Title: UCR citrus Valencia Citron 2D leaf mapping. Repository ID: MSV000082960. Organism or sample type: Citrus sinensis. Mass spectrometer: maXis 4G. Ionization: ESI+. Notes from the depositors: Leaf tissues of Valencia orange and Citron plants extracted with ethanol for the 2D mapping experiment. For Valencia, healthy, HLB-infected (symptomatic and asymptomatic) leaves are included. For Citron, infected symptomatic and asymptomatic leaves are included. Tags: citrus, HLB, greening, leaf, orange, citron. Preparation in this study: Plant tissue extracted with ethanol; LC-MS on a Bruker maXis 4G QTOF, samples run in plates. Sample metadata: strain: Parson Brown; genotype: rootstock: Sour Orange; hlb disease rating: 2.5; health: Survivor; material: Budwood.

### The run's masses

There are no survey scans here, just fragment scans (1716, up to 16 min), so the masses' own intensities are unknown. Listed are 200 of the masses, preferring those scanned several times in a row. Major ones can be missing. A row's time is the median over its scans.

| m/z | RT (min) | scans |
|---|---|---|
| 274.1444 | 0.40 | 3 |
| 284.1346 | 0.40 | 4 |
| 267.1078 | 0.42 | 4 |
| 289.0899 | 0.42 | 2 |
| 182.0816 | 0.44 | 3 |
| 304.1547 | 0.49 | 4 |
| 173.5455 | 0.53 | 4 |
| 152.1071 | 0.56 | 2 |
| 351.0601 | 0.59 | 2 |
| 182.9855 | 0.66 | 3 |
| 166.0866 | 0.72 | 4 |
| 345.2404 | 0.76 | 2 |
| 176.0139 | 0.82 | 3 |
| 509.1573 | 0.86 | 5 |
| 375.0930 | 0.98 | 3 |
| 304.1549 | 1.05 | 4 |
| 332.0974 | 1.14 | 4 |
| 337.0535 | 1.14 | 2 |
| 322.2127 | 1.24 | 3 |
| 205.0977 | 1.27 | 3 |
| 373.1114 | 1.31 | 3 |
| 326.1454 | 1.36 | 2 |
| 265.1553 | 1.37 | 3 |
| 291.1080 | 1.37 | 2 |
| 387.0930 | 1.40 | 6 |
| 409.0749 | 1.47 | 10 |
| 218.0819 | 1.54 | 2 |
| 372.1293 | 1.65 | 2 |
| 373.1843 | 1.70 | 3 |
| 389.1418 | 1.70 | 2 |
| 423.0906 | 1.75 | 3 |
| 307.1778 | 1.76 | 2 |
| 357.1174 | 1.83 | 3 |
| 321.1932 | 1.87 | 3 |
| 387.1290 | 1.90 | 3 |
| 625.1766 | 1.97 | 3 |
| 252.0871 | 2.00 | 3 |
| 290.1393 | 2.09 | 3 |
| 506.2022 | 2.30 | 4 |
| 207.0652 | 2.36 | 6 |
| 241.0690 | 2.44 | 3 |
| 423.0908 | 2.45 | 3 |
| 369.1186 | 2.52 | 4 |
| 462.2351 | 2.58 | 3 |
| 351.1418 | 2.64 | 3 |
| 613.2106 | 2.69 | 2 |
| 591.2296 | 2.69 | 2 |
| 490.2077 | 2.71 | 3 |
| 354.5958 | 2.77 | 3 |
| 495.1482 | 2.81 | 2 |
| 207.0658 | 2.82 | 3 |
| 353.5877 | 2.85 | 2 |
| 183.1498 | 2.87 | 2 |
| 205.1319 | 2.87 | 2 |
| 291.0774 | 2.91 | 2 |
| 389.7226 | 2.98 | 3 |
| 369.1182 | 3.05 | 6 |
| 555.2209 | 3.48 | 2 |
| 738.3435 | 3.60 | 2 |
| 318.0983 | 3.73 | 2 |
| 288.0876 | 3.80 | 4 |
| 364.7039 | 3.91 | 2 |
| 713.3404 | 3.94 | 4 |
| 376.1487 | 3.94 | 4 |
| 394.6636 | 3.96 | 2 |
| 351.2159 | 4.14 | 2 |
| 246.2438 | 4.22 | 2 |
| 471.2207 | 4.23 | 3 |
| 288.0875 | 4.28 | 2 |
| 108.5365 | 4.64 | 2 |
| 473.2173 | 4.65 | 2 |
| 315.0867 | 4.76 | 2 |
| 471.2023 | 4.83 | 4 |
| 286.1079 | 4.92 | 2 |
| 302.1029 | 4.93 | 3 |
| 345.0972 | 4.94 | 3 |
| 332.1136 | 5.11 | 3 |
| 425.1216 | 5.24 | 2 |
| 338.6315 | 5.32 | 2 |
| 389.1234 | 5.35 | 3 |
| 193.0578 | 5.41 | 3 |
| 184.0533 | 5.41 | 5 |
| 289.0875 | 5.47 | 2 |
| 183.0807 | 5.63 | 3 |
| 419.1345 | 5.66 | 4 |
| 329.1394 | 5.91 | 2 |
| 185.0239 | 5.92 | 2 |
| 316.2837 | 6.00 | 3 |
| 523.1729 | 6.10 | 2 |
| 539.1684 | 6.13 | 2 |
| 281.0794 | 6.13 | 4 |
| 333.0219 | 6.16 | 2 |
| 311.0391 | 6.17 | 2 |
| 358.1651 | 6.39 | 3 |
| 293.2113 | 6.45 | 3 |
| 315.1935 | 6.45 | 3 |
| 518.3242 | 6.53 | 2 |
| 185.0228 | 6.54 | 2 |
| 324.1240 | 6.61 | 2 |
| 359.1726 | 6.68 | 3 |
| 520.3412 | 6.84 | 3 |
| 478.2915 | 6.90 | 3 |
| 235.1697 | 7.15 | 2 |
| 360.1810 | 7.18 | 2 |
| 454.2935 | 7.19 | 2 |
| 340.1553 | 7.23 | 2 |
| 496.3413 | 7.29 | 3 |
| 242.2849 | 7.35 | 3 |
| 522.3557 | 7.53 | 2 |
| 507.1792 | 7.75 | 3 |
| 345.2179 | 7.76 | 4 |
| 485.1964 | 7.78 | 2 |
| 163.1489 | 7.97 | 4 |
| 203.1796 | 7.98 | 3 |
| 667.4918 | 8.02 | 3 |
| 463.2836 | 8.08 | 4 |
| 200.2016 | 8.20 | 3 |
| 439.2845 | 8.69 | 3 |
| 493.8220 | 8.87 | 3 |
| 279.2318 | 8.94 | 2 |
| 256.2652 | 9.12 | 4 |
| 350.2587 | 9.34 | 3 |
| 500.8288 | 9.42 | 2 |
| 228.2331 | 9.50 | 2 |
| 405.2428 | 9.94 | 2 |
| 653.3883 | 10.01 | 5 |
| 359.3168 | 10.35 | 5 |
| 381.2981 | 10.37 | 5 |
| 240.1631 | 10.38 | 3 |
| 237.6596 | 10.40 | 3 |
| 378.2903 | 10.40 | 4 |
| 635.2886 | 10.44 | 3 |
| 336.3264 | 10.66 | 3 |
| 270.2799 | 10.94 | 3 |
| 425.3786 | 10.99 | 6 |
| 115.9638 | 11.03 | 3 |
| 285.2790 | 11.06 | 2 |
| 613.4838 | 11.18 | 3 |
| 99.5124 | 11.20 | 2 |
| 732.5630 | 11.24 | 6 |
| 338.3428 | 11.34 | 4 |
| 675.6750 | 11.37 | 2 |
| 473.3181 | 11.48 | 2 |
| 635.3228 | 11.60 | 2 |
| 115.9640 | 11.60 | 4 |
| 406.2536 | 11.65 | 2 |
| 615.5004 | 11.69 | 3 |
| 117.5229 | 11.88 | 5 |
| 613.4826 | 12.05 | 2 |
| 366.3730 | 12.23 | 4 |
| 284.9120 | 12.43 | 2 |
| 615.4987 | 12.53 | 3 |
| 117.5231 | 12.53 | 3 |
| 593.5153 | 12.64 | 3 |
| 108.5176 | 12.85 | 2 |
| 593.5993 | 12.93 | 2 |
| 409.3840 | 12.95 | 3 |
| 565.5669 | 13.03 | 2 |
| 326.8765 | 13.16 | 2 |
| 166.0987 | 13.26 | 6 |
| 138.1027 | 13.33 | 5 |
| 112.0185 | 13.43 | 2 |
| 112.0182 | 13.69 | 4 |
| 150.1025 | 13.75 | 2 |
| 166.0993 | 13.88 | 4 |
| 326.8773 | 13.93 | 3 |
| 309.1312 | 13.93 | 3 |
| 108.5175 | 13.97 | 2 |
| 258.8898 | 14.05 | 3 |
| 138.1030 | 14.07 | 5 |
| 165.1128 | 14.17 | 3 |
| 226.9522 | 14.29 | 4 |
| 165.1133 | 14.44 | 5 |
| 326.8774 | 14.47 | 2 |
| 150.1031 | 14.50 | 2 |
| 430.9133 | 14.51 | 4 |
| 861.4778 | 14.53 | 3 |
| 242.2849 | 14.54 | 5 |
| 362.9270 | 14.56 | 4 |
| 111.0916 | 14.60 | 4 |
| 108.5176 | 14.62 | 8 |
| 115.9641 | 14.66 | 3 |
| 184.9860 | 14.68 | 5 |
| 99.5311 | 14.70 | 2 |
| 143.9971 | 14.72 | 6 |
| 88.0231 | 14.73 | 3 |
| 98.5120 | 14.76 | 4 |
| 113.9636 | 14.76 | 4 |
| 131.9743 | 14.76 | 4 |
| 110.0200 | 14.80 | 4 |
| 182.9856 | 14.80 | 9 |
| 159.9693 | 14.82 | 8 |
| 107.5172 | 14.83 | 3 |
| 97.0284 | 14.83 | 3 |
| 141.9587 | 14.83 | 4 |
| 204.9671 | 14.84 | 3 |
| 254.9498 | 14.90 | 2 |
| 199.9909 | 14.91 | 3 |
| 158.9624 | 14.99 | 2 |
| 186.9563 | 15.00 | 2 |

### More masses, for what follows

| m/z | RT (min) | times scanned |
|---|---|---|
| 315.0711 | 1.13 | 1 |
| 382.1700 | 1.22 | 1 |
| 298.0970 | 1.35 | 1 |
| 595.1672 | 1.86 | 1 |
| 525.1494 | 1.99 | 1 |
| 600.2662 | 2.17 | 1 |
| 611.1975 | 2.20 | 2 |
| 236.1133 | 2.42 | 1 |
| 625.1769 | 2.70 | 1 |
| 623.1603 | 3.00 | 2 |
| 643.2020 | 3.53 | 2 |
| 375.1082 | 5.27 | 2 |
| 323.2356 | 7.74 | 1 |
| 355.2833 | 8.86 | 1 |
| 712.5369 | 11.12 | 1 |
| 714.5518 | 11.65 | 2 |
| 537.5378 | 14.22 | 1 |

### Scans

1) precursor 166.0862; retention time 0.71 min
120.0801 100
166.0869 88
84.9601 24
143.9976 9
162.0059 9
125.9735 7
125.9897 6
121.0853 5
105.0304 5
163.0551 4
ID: C9H11NO2, seen as [M+H]+; assigned to Phenylalanine, NC(Cc1ccccc1)C(=O)O. Estimated probability 0.97. Likely class: Carboxylic acids and derivatives.
Peak formulas, by exact mass: 120.0801 C8H10N+ phenylalanine immonium; 166.0869 C9H12NO2+ precursor
Chance of each structure for C9H11NO2 [M+H]+: Phenylalanine, NC(Cc1ccccc1)C(=O)O 0.97; none of these 0.03

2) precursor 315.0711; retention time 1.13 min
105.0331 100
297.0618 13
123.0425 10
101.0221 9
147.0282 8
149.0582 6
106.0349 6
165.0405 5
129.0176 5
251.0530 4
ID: [M+H]+ of C13H14O9; best candidate, uncertain: 2-benzoyloxy-3,4,5-trihydroxyhexanedioic acid, O=C(OC(C(=O)O)C(O)C(O)C(O)C(=O)O)c1ccccc1. Estimated probability 0.64.
Peak formulas, by exact mass: 101.0221 C4H5O3+; 105.0331 C7H5O+; 123.0425 C7H7O2+; 129.0176 C5H5O4+; 147.0282 C5H7O5+; 149.0582 C9H9O2+; 165.0405 C5H9O6+; 251.0530 C12H11O6+; 297.0618 C13H13O8+
Chance of each structure for C13H14O9 [M+H]+: 2-benzoyloxy-3,4,5-trihydroxyhexanedioic acid, O=C(OC(C(=O)O)C(O)C(O)C(O)C(=O)O)c1ccccc1 0.64; none of these 0.36

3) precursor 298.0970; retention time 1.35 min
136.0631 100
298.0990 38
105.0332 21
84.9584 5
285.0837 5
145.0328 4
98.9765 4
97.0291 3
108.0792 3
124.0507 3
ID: [M+H]+ of C11H15N5O3S, probably 5'-methylthioadenosine, CSCC1OC(n2cnc3c(N)ncnc32)C(O)C1O. Estimated probability 0.74.
Peak formulas, by exact mass: 105.0332 C7H5O+; 145.0328 C6H9O2S+; 298.0990 C11H16N5O3S+ precursor
Chance of each structure for C11H15N5O3S [M+H]+: 5'-methylthioadenosine, CSCC1OC(n2cnc3c(N)ncnc32)C(O)C1O 0.74; none of these 0.26

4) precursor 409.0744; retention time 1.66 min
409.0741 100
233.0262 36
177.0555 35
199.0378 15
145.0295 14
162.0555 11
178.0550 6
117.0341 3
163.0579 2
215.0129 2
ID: [M+Na]+ of C16H18O11, probably O-Feruloylgalactaric acid, COc1cc(C=CC(=O)OC(C(=O)O)C(O)C(O)C(O)C(=O)O)ccc1O. Estimated probability 0.82. Likely class: Organooxygen compounds.
Peak formulas, by exact mass: 117.0341 C8H5O+; 145.0295 C9H5O2+; 177.0555 C10H9O3+ feruloyl acylium; 233.0262 C6H10NaO8+; 409.0741 C16H18NaO11+ precursor
Chance of each structure for C16H18O11 [M+Na]+: O-Feruloylgalactaric acid, COc1cc(C=CC(=O)OC(C(=O)O)C(O)C(O)C(O)C(=O)O)ccc1O 0.82; none of these 0.18

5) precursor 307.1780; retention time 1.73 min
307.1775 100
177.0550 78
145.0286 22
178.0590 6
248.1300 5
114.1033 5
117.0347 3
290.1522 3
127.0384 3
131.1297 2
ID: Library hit: Feruloyl agmatine; C15H22N4O3; [M+H]+; COc1cc(C=CC(=O)NCCCCN=C(N)N)ccc1O. Class: Cinnamic acids and derivatives.
Peak formulas, by exact mass: 114.1033 C5H12N3+; 117.0347 C8H5O+; 131.1297 C5H15N4+; 145.0286 C9H5O2+; 177.0550 C10H9O3+ feruloyl acylium; 248.1300 C14H18NO3+; 290.1522 C15H20N3O3+; 307.1775 C15H23N4O3+ precursor

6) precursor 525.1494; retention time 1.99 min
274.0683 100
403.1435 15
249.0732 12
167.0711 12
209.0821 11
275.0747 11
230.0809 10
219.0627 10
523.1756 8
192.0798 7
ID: [2M+Na]+ of C12H13NO5; best candidate, uncertain: n-carboxyacetyl-d-phenylalanine, O=C(O)CC(=O)NC(Cc1ccccc1)C(=O)O. Estimated probability 0.69. Likely class: Carboxylic acids and derivatives. Another ion of the same compound would help confirm this.
Peak formulas, by exact mass: 167.0711 C9H11O3+; 209.0821 C11H13O4+; 230.0809 C13H12NO3+

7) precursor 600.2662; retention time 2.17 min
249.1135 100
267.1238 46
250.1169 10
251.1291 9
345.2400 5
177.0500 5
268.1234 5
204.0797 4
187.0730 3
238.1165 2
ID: [M+NH4]+ of C28H38O13; a weak lead is Lyoniresinol 9'-glucoside, COc1cc(C2c3c(cc(OC)c(O)c3OC)CC(CO)C2COC2OC(CO)C(O)C(O)C2O)cc(OC)c1O or something close to it. Estimated probability 0.56. Likely class: Lignan glycosides.
Peak formulas, by exact mass: 249.1135 C14H17O4+; 251.1291 C14H19O4+; 267.1238 C14H19O5+; 345.2400 C22H33O3+

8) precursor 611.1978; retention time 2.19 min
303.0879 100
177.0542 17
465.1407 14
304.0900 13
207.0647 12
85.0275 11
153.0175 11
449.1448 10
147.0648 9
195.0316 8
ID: Neohesperidin, COc1ccc(C2CC(=O)c3c(O)cc(OC4OC(CO)C(O)C(O)C4OC4OC(C)C(O)C(O)C4O)cc3O2)cc1O or a close isomer (C28H34O15, [M+H]+). Estimated probability 0.94. Likely class: Flavonoids.
Peak formulas, by exact mass: 85.0275 C4H5O2+; 147.0648 C6H11O4+; 153.0175 C7H5O4+; 177.0542 C10H9O3+; 207.0647 C11H11O4+; 303.0879 C16H15O6+; 449.1448 C22H25O10+; 465.1407 C22H25O11+

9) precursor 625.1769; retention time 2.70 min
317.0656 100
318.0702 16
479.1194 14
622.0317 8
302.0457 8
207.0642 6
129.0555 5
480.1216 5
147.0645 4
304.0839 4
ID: Level 3: C28H32O16 | [M+H]+ | isorhamnetin-3-O-rutinoside or isomer | COc1cc(-c2oc3cc(O)cc(O)c3c(=O)c2OC2OC(COC3OC(C)C(O)C(O)C3O)C(O)C(O)C2O)ccc1O Alternative with the same formula: Isorhamnetin 3-O-neohesperidoside (COc1cc(-c2oc3cc(O)cc(O)c3c(=O)c2OC2OC(CO)C(O)C(O)C2OC2OC(C)C(O)C(O)C2O)ccc1O).
Peak formulas, by exact mass: 129.0555 C6H9O3+; 147.0645 C6H11O4+; 317.0656 C16H13O7+; 479.1194 C22H23O12+

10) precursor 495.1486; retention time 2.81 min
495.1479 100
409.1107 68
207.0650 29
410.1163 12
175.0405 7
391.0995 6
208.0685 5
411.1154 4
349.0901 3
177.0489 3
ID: Likely COc1cc(C=CC(=O)OCC2OC(OC(C)(C)C(=O)O)C(O)C(O)C2O)cc(OC)c1O or a close isomer (C21H28O12, [M+Na]+). Estimated probability 0.72. Likely class: Cinnamic acids and derivatives.
Peak formulas, by exact mass: 207.0650 C11H11O4+; 349.0901 C15H18NaO8+; 495.1479 C21H28NaO12+ precursor

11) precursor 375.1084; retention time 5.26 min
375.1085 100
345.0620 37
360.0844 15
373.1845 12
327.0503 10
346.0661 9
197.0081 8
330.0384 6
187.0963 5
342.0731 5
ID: [M+H]+ of C19H18O8; a weak lead is Gardenin D, COc1ccc(-c2cc(=O)c3c(O)c(OC)c(OC)c(OC)c3o2)cc1O or something close to it. Estimated probability 0.51. Likely class: Flavonoids.
Peak formulas, by exact mass: 197.0081 C8H5O6+; 327.0503 C17H11O7+; 345.0620 C17H13O8+; 375.1085 C19H19O8+ precursor

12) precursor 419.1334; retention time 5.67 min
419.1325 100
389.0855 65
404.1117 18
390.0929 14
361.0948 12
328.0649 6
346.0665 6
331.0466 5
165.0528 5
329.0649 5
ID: COc1ccc(-c2oc3c(OC)c(OC)c(OC)c(O)c3c(=O)c2OC)cc1OC or a close isomer (C21H22O9, [M+H]+). Estimated probability 0.94.
Peak formulas, by exact mass: 329.0649 C17H13O7+; 331.0466 C16H11O8+; 389.0855 C19H17O9+; 419.1325 C21H23O9+ precursor
Chance of each structure for C21H22O9 [M+H]+: COc1ccc(-c2oc3c(OC)c(OC)c(OC)c(O)c3c(=O)c2OC)cc1OC 0.16; Natsudaidain, COc1ccc(-c2oc3c(OC)c(OC)c(OC)c(OC)c3c(=O)c2O)cc1OC 0.07; 7-Hydroxy-3,3',4',5,6,8-hexamethoxyflavone, COc1ccc(-c2oc3c(OC)c(O)c(OC)c(OC)c3c(=O)c2OC)cc1OC 0.07; COc1ccc(-c2oc3c(O)c(OC)c(OC)c(OC)c3c(=O)c2OC)cc1OC 0.04; 6-Hydroxy-3,3',4',5,7,8-hexamethoxyflavone, COc1ccc(-c2oc3c(OC)c(OC)c(O)c(OC)c3c(=O)c2OC)cc1OC 0.03; none of these 0.63

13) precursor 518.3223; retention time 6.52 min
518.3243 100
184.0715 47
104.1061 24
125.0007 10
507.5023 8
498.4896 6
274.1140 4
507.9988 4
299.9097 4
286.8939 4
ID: Lipid: LPC 18:3 (C26H48NO7P, [M+H]+).
Peak formulas, by exact mass: 104.1061 C5H14NO+; 125.0007 C2H6O4P+; 184.0715 C5H15NO4P+; 518.3243 C26H49NO7P+ precursor

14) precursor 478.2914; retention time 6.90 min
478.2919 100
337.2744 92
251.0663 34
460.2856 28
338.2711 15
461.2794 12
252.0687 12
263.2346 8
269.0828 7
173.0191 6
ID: LPE 18:2, C23H44NO7P, [M+H]+; lysophosphatidylethanolamine by its class-specific fragments.
Peak formulas, by exact mass: 173.0191 C3H10O6P+; 251.0663 C9H16O6P+; 263.2346 C18H31O+; 337.2744 C21H37O3+; 338.2711 C20H36NO3+; 460.2856 C23H43NO6P+; 478.2919 C23H45NO7P+ precursor

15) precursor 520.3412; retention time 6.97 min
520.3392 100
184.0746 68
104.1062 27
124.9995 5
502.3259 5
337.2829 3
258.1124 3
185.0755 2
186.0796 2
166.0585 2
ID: Level 3: LPC 18:2 | C26H50NO7P | [M+H]+.
Peak formulas, by exact mass: 104.1062 C5H14NO+; 124.9995 C2H6O4P+; 258.1124 C15H16NO3+; 502.3259 C26H49NO6P+; 520.3392 C26H51NO7P+ precursor

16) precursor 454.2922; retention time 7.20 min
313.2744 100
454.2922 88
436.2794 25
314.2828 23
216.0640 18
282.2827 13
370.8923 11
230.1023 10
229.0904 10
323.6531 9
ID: [M+H]+ of LPE 16:0, C21H44NO7P (rule-based lipid annotation). Branching and the place of the chain on the backbone are not determined.
Peak formulas, by exact mass: 313.2744 C19H37O3+; 436.2794 C21H43NO6P+; 454.2922 C21H45NO7P+ precursor

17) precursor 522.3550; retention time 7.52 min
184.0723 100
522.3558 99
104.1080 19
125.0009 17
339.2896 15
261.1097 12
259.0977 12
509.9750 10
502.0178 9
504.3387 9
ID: [M+H]+ of LPC 18:1, C26H52NO7P (rule-based lipid annotation).
Peak formulas, by exact mass: 104.1080 C5H14NO+; 125.0009 C2H6O4P+; 184.0723 C5H15NO4P+; 339.2896 C21H39O3+; 522.3558 C26H53NO7P+ precursor

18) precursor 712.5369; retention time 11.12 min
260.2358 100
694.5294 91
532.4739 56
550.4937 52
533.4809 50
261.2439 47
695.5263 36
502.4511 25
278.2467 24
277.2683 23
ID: A weak lead: HexCer 34:3;O3, C40H73NO9, [M+H]+. Estimated probability 0.65.
Peak formulas, by exact mass: 260.2358 C18H30N+; 261.2439 C15H33O3+; 278.2467 C18H32NO+; 532.4739 C34H62NO3+; 694.5294 C40H72NO8+

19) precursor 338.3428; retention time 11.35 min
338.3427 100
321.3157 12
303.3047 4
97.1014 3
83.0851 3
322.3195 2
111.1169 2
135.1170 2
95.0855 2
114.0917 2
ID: Lipid FA 22:1 amide (C22H43NO, [M+H]+), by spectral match. The chain is known only by its carbons and double bonds. Class: fatty acid amide.
Peak formulas, by exact mass: 83.0851 C6H11+; 95.0855 C7H11+; 97.1014 C7H13+; 111.1169 C8H15+; 114.0917 C6H12NO+; 135.1170 C10H15+; 303.3047 C22H39+; 321.3157 C22H41O+; 338.3427 C22H44NO+ precursor

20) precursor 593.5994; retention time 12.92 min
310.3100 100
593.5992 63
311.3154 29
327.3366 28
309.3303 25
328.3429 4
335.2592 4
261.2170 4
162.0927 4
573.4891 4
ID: Likely CCCCCCCCCCCCCCCCCC(=O)NCCNC(=O)CCCCCCCCCCCCCCCCC or a close isomer (C38H76N2O2, [M+H]+). Estimated probability 0.72. Likely class: Fatty Acyls.
Peak formulas, by exact mass: 310.3100 C20H40NO+; 327.3366 C20H43N2O+; 593.5992 C38H77N2O2+ precursor

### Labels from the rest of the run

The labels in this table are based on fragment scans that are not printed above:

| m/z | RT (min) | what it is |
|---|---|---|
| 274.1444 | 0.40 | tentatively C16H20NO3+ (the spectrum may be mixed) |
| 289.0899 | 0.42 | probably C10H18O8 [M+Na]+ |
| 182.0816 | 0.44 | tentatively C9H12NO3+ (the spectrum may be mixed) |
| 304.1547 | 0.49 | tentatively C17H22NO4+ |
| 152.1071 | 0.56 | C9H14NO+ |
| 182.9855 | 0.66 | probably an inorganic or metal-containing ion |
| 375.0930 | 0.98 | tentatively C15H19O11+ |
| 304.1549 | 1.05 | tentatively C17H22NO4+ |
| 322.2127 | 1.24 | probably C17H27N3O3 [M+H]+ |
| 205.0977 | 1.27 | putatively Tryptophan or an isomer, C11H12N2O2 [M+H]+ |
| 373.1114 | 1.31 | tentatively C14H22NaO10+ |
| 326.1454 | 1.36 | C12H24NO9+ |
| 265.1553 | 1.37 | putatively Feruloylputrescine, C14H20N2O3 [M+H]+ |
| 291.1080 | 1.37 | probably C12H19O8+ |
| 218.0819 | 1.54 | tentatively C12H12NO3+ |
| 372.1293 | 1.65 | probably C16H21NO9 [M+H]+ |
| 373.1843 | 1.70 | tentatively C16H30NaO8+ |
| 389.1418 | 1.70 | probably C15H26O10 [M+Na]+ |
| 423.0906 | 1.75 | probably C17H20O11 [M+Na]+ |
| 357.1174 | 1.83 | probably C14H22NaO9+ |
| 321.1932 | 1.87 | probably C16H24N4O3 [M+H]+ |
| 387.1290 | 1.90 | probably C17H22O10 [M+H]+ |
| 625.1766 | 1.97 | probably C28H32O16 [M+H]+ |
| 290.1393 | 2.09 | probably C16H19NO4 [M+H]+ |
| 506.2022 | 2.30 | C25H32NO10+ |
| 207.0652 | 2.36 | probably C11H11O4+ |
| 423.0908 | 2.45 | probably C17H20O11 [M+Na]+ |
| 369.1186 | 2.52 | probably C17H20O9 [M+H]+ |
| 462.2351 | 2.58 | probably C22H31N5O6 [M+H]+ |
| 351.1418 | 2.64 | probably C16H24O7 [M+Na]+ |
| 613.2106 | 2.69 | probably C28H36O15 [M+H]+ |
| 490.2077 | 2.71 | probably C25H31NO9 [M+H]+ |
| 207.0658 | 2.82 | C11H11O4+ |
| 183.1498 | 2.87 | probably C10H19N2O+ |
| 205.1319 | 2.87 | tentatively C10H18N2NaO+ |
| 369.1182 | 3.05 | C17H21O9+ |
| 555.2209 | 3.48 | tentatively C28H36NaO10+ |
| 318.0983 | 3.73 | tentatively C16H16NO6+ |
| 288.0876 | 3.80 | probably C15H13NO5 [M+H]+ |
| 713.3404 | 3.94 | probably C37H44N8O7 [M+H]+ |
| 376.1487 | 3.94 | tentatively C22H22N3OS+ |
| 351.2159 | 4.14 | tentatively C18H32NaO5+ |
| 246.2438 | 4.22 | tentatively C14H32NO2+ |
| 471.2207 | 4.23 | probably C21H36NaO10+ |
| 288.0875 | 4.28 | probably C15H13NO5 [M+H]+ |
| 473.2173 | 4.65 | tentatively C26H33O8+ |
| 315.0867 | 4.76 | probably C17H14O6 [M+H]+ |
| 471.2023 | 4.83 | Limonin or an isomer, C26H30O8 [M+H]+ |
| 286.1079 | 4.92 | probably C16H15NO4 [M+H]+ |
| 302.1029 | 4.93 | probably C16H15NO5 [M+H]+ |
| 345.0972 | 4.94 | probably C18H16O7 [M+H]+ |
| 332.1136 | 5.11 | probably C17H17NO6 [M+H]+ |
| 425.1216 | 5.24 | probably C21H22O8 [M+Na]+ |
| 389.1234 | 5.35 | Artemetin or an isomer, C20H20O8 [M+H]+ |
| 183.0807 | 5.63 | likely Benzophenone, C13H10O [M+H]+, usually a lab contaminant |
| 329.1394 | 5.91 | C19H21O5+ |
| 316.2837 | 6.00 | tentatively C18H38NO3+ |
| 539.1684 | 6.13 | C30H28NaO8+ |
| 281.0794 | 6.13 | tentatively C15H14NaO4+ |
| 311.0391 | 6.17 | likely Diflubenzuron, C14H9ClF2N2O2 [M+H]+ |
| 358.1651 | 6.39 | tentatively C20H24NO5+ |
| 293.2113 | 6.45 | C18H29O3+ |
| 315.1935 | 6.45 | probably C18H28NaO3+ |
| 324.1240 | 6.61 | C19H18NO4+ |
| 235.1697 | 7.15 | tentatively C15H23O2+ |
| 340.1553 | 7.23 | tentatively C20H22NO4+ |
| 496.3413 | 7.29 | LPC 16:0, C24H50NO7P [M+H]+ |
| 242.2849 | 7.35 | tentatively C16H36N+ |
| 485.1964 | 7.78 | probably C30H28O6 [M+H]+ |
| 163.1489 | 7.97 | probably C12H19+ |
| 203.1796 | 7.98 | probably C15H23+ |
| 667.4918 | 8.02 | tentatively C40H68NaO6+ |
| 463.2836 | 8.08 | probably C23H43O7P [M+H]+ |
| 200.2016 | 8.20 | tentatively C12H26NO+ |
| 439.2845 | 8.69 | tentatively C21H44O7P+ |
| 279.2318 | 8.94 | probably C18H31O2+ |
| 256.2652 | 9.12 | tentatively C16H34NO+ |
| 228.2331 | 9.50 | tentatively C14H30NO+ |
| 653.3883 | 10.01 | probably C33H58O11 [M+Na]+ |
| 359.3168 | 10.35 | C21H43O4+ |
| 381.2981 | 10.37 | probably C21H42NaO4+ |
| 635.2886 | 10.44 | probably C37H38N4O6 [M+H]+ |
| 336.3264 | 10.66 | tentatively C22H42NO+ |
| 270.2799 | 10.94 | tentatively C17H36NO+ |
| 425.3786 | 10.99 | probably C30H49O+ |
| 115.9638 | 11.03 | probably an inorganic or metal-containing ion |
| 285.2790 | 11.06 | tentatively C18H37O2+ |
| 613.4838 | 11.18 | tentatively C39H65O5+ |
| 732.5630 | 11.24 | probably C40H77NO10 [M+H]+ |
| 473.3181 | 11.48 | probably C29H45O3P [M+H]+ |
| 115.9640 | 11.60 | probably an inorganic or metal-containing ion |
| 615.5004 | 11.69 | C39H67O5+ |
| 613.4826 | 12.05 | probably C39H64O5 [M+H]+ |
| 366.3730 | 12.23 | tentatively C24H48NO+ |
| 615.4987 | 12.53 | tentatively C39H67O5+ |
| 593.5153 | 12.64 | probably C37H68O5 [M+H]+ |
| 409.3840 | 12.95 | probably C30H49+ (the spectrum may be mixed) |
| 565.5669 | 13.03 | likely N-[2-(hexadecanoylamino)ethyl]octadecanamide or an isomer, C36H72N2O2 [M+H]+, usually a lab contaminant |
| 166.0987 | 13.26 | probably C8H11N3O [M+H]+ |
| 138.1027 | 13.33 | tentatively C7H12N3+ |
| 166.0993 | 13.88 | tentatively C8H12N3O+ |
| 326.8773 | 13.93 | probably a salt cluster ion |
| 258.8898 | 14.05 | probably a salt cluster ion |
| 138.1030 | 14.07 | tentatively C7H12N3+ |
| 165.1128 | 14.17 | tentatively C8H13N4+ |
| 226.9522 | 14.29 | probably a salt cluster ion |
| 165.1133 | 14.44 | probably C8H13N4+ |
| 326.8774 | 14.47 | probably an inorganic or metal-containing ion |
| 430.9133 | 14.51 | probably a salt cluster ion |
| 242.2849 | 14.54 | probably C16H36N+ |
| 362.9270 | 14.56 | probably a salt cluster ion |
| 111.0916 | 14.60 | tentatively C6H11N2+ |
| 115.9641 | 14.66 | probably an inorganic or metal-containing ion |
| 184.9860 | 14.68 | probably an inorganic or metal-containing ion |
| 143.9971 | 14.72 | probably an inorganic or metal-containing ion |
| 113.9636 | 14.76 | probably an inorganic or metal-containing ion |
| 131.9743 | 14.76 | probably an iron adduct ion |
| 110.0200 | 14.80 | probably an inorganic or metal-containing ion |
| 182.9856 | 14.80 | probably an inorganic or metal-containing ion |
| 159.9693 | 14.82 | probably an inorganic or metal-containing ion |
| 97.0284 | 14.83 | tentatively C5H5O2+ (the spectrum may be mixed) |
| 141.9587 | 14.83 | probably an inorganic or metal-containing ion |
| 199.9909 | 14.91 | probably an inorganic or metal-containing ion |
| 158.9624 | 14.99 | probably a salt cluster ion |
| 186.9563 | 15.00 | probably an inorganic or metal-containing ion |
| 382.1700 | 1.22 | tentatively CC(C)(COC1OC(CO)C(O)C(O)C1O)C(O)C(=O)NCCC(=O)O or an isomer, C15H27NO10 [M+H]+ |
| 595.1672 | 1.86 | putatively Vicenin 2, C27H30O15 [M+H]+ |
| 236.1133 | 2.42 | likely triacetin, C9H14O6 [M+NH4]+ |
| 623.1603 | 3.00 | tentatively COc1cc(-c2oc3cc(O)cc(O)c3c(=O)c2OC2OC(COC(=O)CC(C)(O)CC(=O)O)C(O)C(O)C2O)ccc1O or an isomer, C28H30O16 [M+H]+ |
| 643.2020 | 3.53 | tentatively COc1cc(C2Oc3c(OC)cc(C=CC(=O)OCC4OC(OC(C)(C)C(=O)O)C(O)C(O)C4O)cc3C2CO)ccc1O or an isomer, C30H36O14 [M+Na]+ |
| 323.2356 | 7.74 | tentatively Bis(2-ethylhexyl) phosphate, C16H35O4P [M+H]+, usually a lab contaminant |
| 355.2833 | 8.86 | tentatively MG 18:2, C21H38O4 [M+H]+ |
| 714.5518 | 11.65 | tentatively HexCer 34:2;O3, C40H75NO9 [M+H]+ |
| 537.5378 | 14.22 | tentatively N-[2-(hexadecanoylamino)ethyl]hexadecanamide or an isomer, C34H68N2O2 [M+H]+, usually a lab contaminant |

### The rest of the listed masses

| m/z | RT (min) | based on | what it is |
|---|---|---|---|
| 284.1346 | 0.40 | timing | probably [M+NH4]+ of the molecule that gives 289.0899 (C10H18O8) |
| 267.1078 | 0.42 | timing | probably [M+H]+ of the molecule that gives 289.0899 (C10H18O8) |
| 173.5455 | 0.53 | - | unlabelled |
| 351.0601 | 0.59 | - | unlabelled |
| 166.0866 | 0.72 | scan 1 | Phenylalanine, C9H11NO2 [M+H]+ |
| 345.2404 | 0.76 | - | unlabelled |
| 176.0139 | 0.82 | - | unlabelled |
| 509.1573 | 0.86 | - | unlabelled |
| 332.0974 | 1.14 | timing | probably [M+NH4]+ of the molecule that gives 315.0711 (C13H14O9) |
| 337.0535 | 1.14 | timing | probably [M+Na]+ of the molecule that gives 315.0711 (C13H14O9) |
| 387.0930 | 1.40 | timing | probably [M+H]+ of the molecule that gives 409.0749 (likely O-Feruloylgalactaric acid) |
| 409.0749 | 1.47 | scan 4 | likely O-Feruloylgalactaric acid, C16H18O11 [M+Na]+ |
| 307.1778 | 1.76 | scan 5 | putatively Feruloyl agmatine, C15H22N4O3 [M+H]+ |
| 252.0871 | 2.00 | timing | probably [M+H]+ of the molecule that gives 525.1494 (tentatively n-carboxyacetyl-d-phenylalanine) |
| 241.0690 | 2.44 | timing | probably [M+Na]+ of the molecule that gives 236.1133 (likely triacetin) |
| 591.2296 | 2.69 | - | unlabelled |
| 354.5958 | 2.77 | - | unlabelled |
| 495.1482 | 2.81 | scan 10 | likely COc1cc(C=CC(=O)OCC2OC(OC(C)(C)C(=O)O)C(O)C(O)C2O)cc(OC)c1O or an isomer, C21H28O12 [M+Na]+ |
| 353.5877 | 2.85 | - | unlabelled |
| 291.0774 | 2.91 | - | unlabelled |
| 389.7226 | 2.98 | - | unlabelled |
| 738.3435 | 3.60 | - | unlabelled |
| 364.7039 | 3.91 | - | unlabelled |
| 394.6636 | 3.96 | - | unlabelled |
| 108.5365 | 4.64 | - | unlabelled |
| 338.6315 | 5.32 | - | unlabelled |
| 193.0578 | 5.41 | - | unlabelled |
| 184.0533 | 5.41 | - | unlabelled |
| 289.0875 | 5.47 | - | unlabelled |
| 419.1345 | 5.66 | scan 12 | COc1ccc(-c2oc3c(OC)c(OC)c(OC)c(O)c3c(=O)c2OC)cc1OC or an isomer, C21H22O9 [M+H]+ |
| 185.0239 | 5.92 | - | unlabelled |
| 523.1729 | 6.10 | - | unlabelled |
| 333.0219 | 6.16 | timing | probably [M+Na]+ of the molecule that gives 311.0391 (likely Diflubenzuron) |
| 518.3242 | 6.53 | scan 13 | LPC 18:3, C26H48NO7P [M+H]+ |
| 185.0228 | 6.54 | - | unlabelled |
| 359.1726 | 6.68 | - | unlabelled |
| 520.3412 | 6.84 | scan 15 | LPC 18:2, C26H50NO7P [M+H]+ |
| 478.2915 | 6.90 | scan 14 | LPE 18:2, C23H44NO7P [M+H]+ |
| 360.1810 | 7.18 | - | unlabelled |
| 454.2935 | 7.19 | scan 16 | LPE 16:0, C21H44NO7P [M+H]+ |
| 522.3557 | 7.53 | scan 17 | LPC 18:1, C26H52NO7P [M+H]+ |
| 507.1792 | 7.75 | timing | probably [M+Na]+ of the molecule that gives 485.1964 (C30H28O6) |
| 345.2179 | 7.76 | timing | probably [M+Na]+ of the molecule that gives 323.2356 (tentatively Bis(2-ethylhexyl) phosphate), usually a lab contaminant |
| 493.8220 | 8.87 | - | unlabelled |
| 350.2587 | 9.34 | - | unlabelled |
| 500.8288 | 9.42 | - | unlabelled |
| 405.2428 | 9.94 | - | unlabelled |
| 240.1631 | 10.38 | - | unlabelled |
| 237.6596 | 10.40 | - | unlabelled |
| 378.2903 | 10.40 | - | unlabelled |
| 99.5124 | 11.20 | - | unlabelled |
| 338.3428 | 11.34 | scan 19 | putatively FA 22:1 amide, C22H43NO [M+H]+, usually a lab contaminant |
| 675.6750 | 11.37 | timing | probably [2M+H]+ of the molecule that gives 338.3428 (putatively FA 22:1 amide), usually a lab contaminant |
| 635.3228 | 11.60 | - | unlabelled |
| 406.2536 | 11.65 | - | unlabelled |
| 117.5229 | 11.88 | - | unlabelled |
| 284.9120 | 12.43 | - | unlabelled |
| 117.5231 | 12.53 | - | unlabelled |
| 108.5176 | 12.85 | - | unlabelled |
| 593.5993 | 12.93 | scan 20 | likely CCCCCCCCCCCCCCCCCC(=O)NCCNC(=O)CCCCCCCCCCCCCCCCC or an isomer, C38H76N2O2 [M+H]+, usually a lab contaminant |
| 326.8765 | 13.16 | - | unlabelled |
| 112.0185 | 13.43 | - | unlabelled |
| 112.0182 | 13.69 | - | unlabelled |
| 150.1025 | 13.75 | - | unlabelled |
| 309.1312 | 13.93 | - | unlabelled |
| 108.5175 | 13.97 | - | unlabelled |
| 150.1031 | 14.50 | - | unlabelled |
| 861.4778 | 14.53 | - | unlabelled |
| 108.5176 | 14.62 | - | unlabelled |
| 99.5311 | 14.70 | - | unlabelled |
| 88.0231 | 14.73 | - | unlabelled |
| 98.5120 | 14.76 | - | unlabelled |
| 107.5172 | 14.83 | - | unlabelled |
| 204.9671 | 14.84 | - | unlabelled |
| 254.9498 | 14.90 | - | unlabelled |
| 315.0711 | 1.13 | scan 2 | tentatively 2-benzoyloxy-3,4,5-trihydroxyhexanedioic acid, C13H14O9 [M+H]+ |
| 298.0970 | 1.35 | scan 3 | likely 5'-methylthioadenosine, C11H15N5O3S [M+H]+ |
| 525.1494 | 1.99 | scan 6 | tentatively n-carboxyacetyl-d-phenylalanine, C12H13NO5 [2M+Na]+ |
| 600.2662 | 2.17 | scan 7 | tentatively Lyoniresinol 9'-glucoside or an isomer, C28H38O13 [M+NH4]+ |
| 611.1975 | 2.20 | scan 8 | Neohesperidin or an isomer, C28H34O15 [M+H]+ |
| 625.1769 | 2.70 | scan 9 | tentatively isorhamnetin-3-O-rutinoside or an isomer, C28H32O16 [M+H]+ |
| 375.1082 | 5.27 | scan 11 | tentatively Gardenin D or an isomer, C19H18O8 [M+H]+ |
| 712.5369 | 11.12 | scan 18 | tentatively HexCer 34:3;O3, C40H73NO9 [M+H]+ |

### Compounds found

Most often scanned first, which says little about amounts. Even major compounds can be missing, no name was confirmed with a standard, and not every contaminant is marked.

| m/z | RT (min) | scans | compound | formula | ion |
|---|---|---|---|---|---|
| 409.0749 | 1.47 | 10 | likely O-Feruloylgalactaric acid | C16H18O11 | [M+Na]+ |
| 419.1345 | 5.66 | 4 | COc1ccc(-c2oc3c(OC)c(OC)c(OC)c(O)c3c(=O)c2OC)cc1OC or an isomer | C21H22O9 | [M+H]+ |
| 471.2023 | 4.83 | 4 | Limonin or an isomer | C26H30O8 | [M+H]+ |
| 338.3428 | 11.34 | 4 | putatively FA 22:1 amide, usually a lab contaminant | C22H43NO | [M+H]+ |
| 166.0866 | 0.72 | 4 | Phenylalanine | C9H11NO2 | [M+H]+ |
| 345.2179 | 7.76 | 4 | tentatively Bis(2-ethylhexyl) phosphate, usually a lab contaminant | C16H35O4P | probably [M+Na]+ |
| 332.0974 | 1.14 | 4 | tentatively 2-benzoyloxy-3,4,5-trihydroxyhexanedioic acid | C13H14O9 | probably [M+NH4]+ |
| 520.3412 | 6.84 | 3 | LPC 18:2 | C26H50NO7P | [M+H]+ |
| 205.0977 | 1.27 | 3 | putatively Tryptophan or an isomer | C11H12N2O2 | [M+H]+ |
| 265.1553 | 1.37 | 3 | putatively Feruloylputrescine | C14H20N2O3 | [M+H]+ |
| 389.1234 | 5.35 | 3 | Artemetin or an isomer | C20H20O8 | [M+H]+ |
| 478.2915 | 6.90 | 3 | LPE 18:2 | C23H44NO7P | [M+H]+ |
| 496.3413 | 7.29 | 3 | LPC 16:0 | C24H50NO7P | [M+H]+ |
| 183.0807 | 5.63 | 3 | likely Benzophenone, usually a lab contaminant | C13H10O | [M+H]+ |
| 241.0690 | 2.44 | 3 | likely triacetin | C9H14O6 | probably [M+Na]+ |
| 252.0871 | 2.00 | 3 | tentatively n-carboxyacetyl-d-phenylalanine | C12H13NO5 | probably [M+H]+ |
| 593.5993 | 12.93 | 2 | likely CCCCCCCCCCCCCCCCCC(=O)NCCNC(=O)CCCCCCCCCCCCCCCCC or an isomer, usually a lab contaminant | C38H76N2O2 | [M+H]+ |
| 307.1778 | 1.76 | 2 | putatively Feruloyl agmatine | C15H22N4O3 | [M+H]+ |
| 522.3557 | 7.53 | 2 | LPC 18:1 | C26H52NO7P | [M+H]+ |
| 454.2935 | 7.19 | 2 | LPE 16:0 | C21H44NO7P | [M+H]+ |
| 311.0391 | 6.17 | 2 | likely Diflubenzuron | C14H9ClF2N2O2 | [M+H]+ |
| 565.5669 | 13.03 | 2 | likely N-[2-(hexadecanoylamino)ethyl]octadecanamide or an isomer, usually a lab contaminant | C36H72N2O2 | [M+H]+ |
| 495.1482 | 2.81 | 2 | likely COc1cc(C=CC(=O)OCC2OC(OC(C)(C)C(=O)O)C(O)C(O)C2O)cc(OC)c1O or an isomer | C21H28O12 | [M+Na]+ |
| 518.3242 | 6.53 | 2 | LPC 18:3 | C26H48NO7P | [M+H]+ |
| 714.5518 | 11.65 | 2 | tentatively HexCer 34:2;O3 | C40H75NO9 | [M+H]+ |
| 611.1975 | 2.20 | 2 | Neohesperidin or an isomer | C28H34O15 | [M+H]+ |
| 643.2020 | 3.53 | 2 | tentatively COc1cc(C2Oc3c(OC)cc(C=CC(=O)OCC4OC(OC(C)(C)C(=O)O)C(O)C(O)C4O)cc3C2CO)ccc1O or an isomer | C30H36O14 | [M+Na]+ |
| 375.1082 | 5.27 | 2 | tentatively Gardenin D or an isomer | C19H18O8 | [M+H]+ |
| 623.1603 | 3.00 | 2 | tentatively COc1cc(-c2oc3cc(O)cc(O)c3c(=O)c2OC2OC(COC(=O)CC(C)(O)CC(=O)O)C(O)C(O)C2O)ccc1O or an isomer | C28H30O16 | [M+H]+ |
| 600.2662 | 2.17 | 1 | tentatively Lyoniresinol 9'-glucoside or an isomer | C28H38O13 | [M+NH4]+ |
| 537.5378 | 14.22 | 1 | tentatively N-[2-(hexadecanoylamino)ethyl]hexadecanamide or an isomer, usually a lab contaminant | C34H68N2O2 | [M+H]+ |
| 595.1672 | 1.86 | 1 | putatively Vicenin 2 | C27H30O15 | [M+H]+ |
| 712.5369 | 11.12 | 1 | tentatively HexCer 34:3;O3 | C40H73NO9 | [M+H]+ |
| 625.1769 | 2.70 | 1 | tentatively isorhamnetin-3-O-rutinoside or an isomer | C28H32O16 | [M+H]+ |
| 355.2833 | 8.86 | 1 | tentatively MG 18:2 | C21H38O4 | [M+H]+ |
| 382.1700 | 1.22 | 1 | tentatively CC(C)(COC1OC(CO)C(O)C(O)C1O)C(O)C(=O)NCCC(=O)O or an isomer | C15H27NO10 | [M+H]+ |
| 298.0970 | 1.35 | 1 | likely 5'-methylthioadenosine | C11H15N5O3S | [M+H]+ |